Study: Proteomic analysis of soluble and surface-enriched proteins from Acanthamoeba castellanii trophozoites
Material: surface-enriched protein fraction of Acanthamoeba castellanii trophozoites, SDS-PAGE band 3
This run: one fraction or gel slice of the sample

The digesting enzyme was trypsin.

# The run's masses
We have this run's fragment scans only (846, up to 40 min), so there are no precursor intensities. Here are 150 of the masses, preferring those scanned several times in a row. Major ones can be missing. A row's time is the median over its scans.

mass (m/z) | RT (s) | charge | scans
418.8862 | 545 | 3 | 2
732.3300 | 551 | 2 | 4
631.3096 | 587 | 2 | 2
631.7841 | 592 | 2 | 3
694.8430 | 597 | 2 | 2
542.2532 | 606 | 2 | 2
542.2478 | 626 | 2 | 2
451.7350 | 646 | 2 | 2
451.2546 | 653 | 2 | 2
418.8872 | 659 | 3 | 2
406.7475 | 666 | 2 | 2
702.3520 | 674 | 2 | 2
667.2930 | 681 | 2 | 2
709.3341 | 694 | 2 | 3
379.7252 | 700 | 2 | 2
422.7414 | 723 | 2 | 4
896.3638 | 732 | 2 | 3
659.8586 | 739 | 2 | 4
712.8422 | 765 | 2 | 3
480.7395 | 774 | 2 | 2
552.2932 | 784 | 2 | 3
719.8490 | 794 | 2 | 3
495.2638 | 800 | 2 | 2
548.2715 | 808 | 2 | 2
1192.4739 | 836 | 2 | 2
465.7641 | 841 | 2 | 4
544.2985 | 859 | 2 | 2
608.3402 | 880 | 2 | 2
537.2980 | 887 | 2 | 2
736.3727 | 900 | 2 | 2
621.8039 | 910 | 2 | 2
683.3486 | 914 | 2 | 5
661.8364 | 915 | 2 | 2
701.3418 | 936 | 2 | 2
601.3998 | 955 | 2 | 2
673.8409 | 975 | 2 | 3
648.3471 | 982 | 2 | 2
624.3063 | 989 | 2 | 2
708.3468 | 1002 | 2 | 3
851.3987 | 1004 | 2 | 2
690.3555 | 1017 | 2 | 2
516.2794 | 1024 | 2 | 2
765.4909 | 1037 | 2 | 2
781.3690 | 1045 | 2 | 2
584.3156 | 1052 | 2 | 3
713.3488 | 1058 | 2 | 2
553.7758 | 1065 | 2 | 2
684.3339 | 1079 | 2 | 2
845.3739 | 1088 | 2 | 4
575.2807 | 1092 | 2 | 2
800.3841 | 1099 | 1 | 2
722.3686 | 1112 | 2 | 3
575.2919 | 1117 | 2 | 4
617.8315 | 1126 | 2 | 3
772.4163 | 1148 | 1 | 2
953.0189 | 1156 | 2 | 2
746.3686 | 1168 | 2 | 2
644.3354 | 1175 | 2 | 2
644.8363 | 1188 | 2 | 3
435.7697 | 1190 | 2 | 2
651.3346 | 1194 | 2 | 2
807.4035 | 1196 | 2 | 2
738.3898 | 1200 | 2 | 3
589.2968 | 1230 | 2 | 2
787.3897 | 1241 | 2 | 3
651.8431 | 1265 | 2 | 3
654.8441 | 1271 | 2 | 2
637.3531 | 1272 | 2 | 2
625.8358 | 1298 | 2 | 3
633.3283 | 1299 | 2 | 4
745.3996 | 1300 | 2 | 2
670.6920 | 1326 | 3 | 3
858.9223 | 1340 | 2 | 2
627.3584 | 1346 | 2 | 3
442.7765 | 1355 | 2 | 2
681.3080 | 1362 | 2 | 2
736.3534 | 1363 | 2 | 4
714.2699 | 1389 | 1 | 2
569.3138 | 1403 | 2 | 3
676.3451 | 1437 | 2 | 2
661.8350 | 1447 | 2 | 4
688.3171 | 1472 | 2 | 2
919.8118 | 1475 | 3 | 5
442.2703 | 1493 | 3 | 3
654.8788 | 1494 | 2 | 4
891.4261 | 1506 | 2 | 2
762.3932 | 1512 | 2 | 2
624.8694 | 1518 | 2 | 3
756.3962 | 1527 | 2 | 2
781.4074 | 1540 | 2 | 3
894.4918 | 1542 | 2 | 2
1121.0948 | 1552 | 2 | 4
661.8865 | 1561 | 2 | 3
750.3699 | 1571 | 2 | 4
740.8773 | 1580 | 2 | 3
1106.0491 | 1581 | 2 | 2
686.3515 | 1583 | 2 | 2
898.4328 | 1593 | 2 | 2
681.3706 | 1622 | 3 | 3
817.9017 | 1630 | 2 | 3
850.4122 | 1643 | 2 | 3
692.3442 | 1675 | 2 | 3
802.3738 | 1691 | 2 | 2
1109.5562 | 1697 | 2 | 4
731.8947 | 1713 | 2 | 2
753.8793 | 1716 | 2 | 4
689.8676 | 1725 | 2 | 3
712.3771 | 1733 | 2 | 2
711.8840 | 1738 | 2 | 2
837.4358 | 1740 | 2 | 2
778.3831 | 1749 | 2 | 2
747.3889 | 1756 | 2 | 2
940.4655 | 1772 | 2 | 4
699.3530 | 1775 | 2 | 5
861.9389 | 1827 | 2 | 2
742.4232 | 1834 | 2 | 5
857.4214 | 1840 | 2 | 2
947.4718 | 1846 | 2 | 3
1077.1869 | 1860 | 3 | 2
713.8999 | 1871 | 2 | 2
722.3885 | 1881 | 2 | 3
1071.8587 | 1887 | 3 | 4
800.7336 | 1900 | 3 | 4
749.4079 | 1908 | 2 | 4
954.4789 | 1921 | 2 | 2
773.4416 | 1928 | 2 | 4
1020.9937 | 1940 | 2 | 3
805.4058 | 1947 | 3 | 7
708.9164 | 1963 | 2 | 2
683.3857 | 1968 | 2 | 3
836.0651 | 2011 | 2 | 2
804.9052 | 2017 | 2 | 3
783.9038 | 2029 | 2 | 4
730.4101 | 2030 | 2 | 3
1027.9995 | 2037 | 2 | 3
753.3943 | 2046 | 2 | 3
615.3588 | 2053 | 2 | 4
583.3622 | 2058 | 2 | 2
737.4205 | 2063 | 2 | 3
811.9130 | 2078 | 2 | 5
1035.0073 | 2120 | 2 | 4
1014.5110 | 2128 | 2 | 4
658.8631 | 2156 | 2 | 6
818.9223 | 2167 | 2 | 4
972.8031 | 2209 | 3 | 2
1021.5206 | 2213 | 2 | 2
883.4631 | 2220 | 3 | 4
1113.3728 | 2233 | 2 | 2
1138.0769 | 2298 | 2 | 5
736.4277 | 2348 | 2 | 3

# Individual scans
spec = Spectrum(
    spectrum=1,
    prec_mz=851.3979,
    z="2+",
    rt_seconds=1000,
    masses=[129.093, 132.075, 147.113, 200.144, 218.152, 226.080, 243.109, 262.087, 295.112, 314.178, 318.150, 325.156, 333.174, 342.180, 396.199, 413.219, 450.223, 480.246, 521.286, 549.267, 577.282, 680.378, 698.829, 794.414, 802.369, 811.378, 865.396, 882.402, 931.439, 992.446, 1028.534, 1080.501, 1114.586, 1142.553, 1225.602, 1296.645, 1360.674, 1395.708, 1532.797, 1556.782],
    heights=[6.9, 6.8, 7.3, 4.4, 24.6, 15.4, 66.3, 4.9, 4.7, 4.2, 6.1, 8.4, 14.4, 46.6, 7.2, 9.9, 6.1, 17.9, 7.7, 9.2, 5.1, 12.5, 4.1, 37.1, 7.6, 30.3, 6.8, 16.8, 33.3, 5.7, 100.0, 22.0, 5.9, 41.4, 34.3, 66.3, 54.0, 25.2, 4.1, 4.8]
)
Annotated peaks:
- y1, 147.113
- y2, 218.152
- y3, 333.174
- y4, 480.246
- y7, 794.414
- y9, 1028.534
- y10, 1142.553
- b2, 243.109
- b3, 342.180
- b4, 413.219
- y11-CH4SO, 1225.602
- y12-CH4SO, 1296.645
- y13-CH4SO, 1395.708
- b2-NH3, 226.080
- b3-NH3, 325.156
- a3, 314.178
- M[Oxidation]N internal, 262.087
- VAM[Oxidation] internal, 318.150
Peptide call: NQVAM[Oxidation]NPHNTVFDAK
Probability correct: 0.99

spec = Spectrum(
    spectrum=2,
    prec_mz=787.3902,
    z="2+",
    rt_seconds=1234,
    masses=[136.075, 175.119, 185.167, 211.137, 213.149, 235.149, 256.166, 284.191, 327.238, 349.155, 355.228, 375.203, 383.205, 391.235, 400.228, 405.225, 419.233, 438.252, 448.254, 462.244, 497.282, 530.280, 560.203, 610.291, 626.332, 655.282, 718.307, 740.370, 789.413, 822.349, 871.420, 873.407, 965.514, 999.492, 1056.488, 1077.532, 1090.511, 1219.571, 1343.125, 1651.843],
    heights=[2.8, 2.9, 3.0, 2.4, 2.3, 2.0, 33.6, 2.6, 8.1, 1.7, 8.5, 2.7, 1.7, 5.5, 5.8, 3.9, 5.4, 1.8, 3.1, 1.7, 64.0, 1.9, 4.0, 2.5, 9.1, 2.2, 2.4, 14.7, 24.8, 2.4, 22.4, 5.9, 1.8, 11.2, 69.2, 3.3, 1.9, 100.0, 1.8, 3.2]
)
Annotated peaks:
- y1, 175.119
- y4, 400.228
- y5, 497.282
- y6, 626.332
- y7, 740.370
- y8, 871.420
- y10, 1056.488
- y11, 1219.571
- y11++, 610.291
- b3, 256.166
- b4, 355.228
- y4-NH3, 383.205
- a4, 327.238
- imm Y, 136.075
Peptide call: AALVYGQMNEPPGAR
Probability correct: 0.99

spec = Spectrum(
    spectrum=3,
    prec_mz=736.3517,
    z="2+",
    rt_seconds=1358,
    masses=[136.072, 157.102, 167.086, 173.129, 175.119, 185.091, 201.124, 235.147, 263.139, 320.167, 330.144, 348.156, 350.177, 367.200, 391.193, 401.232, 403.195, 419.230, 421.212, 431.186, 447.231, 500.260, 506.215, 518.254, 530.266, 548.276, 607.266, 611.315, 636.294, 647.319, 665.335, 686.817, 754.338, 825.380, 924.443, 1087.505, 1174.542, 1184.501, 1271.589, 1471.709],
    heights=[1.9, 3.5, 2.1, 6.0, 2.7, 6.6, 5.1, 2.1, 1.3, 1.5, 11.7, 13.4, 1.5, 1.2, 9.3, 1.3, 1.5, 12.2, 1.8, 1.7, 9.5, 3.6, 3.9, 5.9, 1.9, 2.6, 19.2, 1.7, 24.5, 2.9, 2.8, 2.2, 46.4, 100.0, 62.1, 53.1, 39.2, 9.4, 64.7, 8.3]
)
Annotated peaks:
- y1, 175.119
- y3, 391.193
- y4, 506.215
- y5, 607.266
- y6, 754.338
- y7, 825.380
- y8, 924.443
- y9, 1087.505
- y10, 1174.542
- y11, 1271.589
- y11++, 636.294
- y12++, 686.817
- b2, 201.124
- b5, 548.276
- b4-H2O, 367.200
- b5-H2O, 530.266
- a2, 173.129
- prec, 1471.709
- PS internal, 185.091
- YV internal, 263.139
- PSY-H2O internal, 330.144
- PSY internal, 348.156
- VAFT internal, 419.230
- SYVA internal, 421.212
Peptide call: VTPSYVAFTDSER
Probability correct: 0.99

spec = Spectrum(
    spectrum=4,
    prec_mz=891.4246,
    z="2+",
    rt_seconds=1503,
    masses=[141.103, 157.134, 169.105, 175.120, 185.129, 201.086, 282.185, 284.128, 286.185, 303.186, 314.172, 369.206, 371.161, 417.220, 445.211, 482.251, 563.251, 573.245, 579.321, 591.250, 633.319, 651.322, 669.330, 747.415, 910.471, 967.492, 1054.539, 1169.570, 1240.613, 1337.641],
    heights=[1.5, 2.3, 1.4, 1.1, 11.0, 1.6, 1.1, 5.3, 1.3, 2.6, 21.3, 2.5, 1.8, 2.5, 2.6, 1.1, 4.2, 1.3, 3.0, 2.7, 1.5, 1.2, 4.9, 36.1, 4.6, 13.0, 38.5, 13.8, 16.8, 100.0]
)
Annotated peaks:
- y1, 175.120
- y5, 579.321
- y7, 747.415
- y8, 910.471
- y9, 967.492
- y10, 1054.539
- y11, 1169.570
- y12, 1240.613
- y13, 1337.641
- y13++, 669.330
- b2, 185.129
- b3, 314.172
- b4, 445.211
- a2, 157.134
- a4, 417.220
- AE internal, 201.086
Peptide call: LAEMPADSGYPAYLGAR
Probability correct: 0.99

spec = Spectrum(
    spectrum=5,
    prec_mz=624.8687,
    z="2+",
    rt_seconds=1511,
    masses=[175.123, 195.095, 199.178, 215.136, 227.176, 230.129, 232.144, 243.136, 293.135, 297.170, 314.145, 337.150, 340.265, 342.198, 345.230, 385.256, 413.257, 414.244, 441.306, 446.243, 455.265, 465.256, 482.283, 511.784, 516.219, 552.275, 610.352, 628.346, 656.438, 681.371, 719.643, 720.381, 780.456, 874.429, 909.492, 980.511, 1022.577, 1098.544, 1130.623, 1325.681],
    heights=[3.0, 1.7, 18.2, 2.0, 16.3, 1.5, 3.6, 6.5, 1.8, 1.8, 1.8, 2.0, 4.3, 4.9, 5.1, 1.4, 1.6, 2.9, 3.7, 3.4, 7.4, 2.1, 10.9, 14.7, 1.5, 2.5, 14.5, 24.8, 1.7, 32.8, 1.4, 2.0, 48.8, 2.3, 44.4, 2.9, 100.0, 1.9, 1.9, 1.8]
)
Annotated peaks:
- y2, 232.144
- y3, 345.230
- y4, 482.283
- y5, 610.352
- y6, 681.371
- y7, 780.456
- y8, 909.492
- y9, 1022.577
- y9++, 511.784
- b2, 227.176
- b3, 340.265
- y4-NH3, 465.256
- y8-H2O++, 446.243
- a2, 199.178
- LE internal, 243.136
Peptide call: LILEVAQHLGR
Probability correct: 0.99

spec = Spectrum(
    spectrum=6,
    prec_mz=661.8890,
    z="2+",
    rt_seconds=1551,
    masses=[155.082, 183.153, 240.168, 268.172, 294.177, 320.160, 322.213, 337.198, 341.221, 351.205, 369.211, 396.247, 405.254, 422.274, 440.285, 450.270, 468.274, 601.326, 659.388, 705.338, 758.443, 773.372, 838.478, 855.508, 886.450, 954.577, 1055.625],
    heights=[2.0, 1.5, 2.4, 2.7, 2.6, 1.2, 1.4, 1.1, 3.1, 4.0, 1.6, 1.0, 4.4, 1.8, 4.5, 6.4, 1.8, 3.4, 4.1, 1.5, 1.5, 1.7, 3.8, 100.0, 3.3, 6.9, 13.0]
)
Annotated peaks:
- y7, 659.388
- y8, 758.443
- y9, 855.508
- y10, 954.577
- y11, 1055.625
- b2, 155.082
- b4, 369.211
- y9-NH3, 838.478
- b4-H2O, 351.205
- b5-H2O, 450.270
- a3, 240.168
- a4, 341.221
Peptide call: GPITVPVGAATLGR[Methyl]
Probability correct: 0.35

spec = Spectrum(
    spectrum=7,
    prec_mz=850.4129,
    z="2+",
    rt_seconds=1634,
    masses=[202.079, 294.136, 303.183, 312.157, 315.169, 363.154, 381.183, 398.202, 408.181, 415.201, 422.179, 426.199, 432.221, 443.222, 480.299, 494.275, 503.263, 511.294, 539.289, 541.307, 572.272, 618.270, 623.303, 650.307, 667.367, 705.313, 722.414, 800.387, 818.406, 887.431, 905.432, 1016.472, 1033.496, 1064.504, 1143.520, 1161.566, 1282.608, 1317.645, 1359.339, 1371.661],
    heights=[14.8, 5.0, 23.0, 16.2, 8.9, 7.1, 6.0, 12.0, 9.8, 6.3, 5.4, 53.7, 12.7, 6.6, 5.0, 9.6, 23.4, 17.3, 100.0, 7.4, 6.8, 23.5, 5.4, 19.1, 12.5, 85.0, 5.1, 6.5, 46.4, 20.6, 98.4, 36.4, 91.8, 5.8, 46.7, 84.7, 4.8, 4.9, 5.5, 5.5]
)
Annotated peaks:
- y2, 303.183
- y3, 432.221
- y4, 503.263
- y6, 705.313
- y7, 818.406
- y8, 905.432
- y9, 1033.496
- y10, 1161.566
- b3, 312.157
- b4, 426.199
- b5, 539.289
- y3-NH3, 415.201
- y7-H2O, 800.387
- y8-H2O, 887.431
- y9-NH3, 1016.472
- y10-H2O, 1143.520
- y10-H2O++, 572.272
- y12-NH3, 1371.661
- b4-H2O, 408.181
- b6-NH3, 650.307
- a4, 398.202
- a5, 511.294
- ISN internal, 315.169
Peptide call: [Gln->pyro-Glu]-QISNLQQSISDAEQR
Probability correct: 0.99

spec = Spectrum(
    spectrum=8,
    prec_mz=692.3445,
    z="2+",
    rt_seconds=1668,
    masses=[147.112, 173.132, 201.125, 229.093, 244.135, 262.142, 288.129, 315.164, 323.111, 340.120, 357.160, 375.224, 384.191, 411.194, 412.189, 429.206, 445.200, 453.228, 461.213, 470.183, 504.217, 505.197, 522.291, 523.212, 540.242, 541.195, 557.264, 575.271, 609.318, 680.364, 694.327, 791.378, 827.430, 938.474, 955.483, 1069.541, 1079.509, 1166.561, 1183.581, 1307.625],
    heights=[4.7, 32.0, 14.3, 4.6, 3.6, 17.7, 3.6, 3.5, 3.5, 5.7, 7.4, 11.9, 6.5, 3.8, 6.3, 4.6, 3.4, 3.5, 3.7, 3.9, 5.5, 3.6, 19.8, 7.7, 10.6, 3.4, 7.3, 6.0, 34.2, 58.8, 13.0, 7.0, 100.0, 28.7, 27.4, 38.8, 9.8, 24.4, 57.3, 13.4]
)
Annotated peaks:
- y1, 147.112
- y2, 262.142
- y3, 375.224
- y4, 522.291
- y5, 609.318
- y6, 680.364
- y7, 827.430
- y8, 955.483
- y9, 1069.541
- y10, 1183.581
- b2, 201.125
- b3, 315.164
- b4, 429.206
- b5, 557.264
- y8-NH3, 938.474
- y10-NH3, 1166.561
- b4-H2O, 411.194
- b4-NH3, 412.189
- b5-NH3, 540.242
- NN internal, 229.093
- NQFA internal, 461.213
- NNQF internal, 504.217
Peptide call: SLNNQFASFIDK
Probability correct: 0.99

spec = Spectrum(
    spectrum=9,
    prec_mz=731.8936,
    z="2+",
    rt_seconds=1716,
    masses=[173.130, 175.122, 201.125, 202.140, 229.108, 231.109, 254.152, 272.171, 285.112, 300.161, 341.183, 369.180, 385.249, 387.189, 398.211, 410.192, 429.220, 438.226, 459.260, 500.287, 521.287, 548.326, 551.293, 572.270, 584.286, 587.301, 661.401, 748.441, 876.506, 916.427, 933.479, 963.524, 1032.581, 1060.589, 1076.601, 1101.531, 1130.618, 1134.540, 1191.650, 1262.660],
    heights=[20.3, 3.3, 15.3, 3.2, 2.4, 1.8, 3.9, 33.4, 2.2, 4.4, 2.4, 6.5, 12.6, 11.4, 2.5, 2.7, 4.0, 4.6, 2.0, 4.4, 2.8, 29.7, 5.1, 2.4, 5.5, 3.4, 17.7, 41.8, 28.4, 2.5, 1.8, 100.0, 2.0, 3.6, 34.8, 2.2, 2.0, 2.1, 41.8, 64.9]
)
Annotated peaks:
- y1, 175.122
- y2, 272.171
- y3, 385.249
- y4, 548.326
- y5, 661.401
- y6, 748.441
- y7, 876.506
- y8, 963.524
- y9, 1076.601
- y10, 1191.650
- y11, 1262.660
- b2, 201.125
- b4, 387.189
- b6, 587.301
- b3-H2O, 254.152
- b4-H2O, 369.180
- a2, 173.130
Peptide call: SIADLSQSIYIPR
Probability correct: 0.99

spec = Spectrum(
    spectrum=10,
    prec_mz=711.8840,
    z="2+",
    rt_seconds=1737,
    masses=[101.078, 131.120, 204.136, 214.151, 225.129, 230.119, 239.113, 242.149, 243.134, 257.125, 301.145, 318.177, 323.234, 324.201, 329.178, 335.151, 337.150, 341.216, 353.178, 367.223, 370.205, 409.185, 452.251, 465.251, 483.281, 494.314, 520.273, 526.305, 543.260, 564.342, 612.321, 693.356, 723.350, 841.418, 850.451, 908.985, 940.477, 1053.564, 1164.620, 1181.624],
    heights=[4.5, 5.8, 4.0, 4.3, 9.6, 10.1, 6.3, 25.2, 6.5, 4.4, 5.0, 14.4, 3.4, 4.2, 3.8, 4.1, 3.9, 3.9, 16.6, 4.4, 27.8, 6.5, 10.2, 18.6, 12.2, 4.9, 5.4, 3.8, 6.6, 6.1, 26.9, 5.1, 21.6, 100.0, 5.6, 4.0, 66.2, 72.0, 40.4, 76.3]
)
Annotated peaks:
- y2, 204.136
- y3, 318.177
- y4, 465.251
- y5, 612.321
- y7, 841.418
- y8, 940.477
- y9, 1053.564
- y10, 1181.624
- b2, 242.149
- b3, 370.205
- y6-NH3, 723.350
- y10-NH3, 1164.620
- b3-NH3, 353.178
- b5-H2O, 564.342
- QQ internal, 257.125
- QLV internal, 341.216
- FFN internal, 409.185
Peptide call: IQQLVTQFFNGK
Probability correct: 0.99

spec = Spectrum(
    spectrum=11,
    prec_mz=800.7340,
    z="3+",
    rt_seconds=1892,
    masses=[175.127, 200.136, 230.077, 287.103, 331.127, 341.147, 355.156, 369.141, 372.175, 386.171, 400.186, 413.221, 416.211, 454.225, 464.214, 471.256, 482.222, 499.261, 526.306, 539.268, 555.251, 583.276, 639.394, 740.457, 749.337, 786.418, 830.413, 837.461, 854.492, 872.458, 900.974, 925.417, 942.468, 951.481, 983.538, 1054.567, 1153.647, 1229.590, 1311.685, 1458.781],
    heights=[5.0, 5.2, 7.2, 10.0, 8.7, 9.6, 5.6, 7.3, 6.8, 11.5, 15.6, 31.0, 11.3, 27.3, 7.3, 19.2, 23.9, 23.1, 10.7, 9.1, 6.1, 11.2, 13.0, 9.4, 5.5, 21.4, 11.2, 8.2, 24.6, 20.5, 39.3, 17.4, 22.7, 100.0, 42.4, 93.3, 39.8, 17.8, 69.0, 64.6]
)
Annotated peaks:
- y3, 413.221
- y4, 526.306
- y5, 639.394
- y7, 854.492
- y8, 983.538
- y9, 1054.567
- y10, 1153.647
- y12, 1311.685
- y13, 1458.781
- y14++, 786.418
- y16++, 872.458
- y17++, 900.974
- y18++, 951.481
- b4, 386.171
- b10, 942.468
- y7-NH3, 837.461
- b4-NH3, 369.141
- b5-NH3, 482.222
- b6-NH3, 583.276
- b10-NH3, 925.417
- b13-H2O, 1229.590
- DN internal, 230.077
- TGGD internal, 331.127
- GDNI internal, 400.186
Peptide call: VGDNITGGDIFGTVAENTLITHR
Probability correct: 0.99

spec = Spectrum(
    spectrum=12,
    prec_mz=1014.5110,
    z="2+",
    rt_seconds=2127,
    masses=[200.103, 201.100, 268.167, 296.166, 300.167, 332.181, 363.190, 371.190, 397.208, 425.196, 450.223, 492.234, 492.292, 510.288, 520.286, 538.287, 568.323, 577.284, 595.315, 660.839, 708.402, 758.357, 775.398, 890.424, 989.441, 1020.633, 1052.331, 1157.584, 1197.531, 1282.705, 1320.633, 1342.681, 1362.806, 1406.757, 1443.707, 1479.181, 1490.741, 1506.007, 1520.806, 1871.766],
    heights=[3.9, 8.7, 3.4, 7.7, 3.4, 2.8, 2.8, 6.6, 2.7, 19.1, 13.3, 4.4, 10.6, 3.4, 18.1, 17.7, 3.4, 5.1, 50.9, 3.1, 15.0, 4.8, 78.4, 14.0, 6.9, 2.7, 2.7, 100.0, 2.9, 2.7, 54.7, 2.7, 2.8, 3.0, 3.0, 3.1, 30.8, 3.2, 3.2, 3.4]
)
Annotated peaks:
- y4, 450.223
- y7, 775.398
- y8, 890.424
- y11, 1157.584
- y12, 1320.633
- y14, 1490.741
- b3, 296.166
- b4, 425.196
- b5, 538.287
- b6, 595.315
- b7, 708.402
- y7-NH3, 758.357
- b5-H2O, 520.286
- a3, 268.167
- a4, 397.208
Peptide call: [Gln->pyro-Glu]-QIAELGIYPAVDPLDSTSR
Probability correct: 0.99

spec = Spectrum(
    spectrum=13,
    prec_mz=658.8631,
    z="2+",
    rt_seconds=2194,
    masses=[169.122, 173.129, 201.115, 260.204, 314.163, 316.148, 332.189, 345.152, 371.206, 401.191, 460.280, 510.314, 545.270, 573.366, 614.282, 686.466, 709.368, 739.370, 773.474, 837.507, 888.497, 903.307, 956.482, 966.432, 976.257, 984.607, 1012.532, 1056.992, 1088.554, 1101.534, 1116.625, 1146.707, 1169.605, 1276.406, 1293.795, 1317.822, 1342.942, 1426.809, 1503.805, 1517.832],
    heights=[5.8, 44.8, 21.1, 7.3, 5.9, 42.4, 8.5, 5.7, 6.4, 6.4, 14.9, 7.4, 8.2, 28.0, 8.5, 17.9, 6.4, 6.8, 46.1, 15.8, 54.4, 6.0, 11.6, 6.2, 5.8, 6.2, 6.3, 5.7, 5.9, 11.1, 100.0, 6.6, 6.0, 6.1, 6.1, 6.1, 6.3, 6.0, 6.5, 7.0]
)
Annotated peaks:
- y4, 460.280
- y5, 573.366
- y7, 773.474
- y8, 888.497
- y10, 1116.625
- b3, 316.148
- a2, 173.129
Peptide call: SLDLDSIIAE[Methyl]VK
Probability correct: 0.85

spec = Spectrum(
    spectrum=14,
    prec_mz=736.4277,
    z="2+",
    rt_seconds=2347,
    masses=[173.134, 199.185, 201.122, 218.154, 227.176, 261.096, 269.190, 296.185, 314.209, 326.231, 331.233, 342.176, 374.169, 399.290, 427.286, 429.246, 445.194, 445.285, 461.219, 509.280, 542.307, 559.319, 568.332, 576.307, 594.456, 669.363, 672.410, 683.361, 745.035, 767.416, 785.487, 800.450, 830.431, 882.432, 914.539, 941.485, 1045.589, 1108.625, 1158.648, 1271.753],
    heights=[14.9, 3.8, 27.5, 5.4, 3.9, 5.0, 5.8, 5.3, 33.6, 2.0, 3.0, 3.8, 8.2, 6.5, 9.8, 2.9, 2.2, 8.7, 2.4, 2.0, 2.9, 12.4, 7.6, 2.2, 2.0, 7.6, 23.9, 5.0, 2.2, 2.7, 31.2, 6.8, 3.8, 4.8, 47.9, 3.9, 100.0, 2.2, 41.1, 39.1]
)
Annotated peaks:
- y2, 218.154
- y3, 331.233
- y4, 445.285
- y5, 559.319
- y6, 672.410
- y7, 785.487
- y8, 914.539
- y9, 1045.589
- y10, 1158.648
- y11, 1271.753
- b2, 201.122
- b3, 314.209
- b4, 427.286
- b7, 800.450
- b6-H2O, 669.363
- LI internal, 227.176
- INN internal, 342.176
Peptide call: TVLIMELINNIAK
Probability correct: 0.99

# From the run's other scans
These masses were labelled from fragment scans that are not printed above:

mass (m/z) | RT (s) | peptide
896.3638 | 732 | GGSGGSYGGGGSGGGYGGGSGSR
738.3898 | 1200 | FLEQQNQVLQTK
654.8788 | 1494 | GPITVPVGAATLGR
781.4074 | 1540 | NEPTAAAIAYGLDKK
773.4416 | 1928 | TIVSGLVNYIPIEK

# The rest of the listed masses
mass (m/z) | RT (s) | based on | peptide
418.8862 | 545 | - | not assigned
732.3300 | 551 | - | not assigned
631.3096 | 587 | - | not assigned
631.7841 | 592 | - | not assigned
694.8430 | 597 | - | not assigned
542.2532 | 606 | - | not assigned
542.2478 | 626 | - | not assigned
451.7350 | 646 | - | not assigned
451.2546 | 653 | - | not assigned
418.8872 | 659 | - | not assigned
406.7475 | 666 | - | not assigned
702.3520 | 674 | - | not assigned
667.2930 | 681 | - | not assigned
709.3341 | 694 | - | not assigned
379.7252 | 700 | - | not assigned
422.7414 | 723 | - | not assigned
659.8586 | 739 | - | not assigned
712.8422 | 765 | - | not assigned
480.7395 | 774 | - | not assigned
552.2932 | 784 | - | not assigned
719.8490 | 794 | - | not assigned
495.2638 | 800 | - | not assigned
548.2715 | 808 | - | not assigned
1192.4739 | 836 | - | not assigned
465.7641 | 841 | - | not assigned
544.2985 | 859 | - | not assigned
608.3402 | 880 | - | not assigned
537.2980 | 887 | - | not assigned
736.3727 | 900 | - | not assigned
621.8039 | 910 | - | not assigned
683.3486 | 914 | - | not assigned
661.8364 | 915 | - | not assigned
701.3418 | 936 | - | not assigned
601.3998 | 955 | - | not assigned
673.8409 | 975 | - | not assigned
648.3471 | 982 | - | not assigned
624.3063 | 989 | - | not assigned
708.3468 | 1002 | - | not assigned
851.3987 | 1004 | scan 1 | NQVAM[Oxidation]NPHNTVFDAK
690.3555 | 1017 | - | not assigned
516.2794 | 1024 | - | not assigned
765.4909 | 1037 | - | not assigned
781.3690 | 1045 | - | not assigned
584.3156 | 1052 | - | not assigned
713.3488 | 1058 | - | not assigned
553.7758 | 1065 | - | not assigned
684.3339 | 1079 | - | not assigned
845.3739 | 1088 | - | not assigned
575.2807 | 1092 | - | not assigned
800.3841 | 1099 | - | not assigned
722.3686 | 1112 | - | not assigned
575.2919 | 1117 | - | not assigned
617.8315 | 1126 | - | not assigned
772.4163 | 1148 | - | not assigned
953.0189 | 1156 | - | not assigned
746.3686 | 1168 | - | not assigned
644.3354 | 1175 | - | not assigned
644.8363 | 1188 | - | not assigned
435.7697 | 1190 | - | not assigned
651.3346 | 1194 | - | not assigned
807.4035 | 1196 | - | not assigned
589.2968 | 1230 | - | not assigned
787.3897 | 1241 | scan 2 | AALVYGQMNEPPGAR
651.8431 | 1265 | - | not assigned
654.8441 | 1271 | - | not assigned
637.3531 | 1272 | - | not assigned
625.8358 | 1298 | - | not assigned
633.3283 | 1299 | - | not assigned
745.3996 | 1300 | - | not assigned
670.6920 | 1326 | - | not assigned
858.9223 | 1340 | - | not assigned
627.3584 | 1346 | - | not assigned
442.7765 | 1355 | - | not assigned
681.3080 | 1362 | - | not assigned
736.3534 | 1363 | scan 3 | VTPSYVAFTDSER
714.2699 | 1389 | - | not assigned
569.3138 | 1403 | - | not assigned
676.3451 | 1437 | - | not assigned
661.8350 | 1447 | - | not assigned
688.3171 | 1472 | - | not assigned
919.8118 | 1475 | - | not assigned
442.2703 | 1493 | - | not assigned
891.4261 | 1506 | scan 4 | LAEMPADSGYPAYLGAR
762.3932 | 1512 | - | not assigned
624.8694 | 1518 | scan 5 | LILEVAQHLGR
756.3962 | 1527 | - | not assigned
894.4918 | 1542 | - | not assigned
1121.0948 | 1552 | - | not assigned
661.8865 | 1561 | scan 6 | GPITVPVGAATLGR[Methyl] (only a guess)
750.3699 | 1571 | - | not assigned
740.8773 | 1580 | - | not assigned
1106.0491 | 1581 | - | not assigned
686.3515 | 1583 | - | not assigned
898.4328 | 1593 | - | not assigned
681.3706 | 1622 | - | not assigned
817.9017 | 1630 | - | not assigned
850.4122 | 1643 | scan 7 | [Gln->pyro-Glu]-QISNLQQSISDAEQR
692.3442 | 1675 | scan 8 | SLNNQFASFIDK
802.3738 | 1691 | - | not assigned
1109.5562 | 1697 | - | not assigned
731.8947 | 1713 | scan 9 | SIADLSQSIYIPR
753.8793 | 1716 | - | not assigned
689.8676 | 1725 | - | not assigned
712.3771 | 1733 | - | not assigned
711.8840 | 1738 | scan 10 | IQQLVTQFFNGK
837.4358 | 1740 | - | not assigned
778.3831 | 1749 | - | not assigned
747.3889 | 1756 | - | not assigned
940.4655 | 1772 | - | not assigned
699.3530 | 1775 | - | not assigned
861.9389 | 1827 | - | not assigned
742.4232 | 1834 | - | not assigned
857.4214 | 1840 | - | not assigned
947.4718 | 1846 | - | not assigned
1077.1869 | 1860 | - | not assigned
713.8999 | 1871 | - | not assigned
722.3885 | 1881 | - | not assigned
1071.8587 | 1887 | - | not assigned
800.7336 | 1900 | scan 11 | VGDNITGGDIFGTVAENTLITHR
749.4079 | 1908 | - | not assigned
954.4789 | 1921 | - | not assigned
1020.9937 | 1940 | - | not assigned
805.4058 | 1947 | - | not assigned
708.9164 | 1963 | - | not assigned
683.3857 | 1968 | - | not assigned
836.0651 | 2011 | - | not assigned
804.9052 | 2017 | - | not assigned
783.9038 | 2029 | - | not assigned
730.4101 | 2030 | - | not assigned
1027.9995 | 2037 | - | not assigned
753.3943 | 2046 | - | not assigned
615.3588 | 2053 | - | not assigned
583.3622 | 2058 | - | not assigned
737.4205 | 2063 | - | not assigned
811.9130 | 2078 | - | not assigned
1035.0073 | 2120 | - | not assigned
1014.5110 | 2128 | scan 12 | [Gln->pyro-Glu]-QIAELGIYPAVDPLDSTSR
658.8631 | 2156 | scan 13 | SLDLDSIIAE[Methyl]VK
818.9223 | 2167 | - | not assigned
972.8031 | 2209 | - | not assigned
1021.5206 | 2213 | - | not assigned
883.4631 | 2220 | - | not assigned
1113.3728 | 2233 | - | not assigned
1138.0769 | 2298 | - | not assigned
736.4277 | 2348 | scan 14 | TVLIMELINNIAK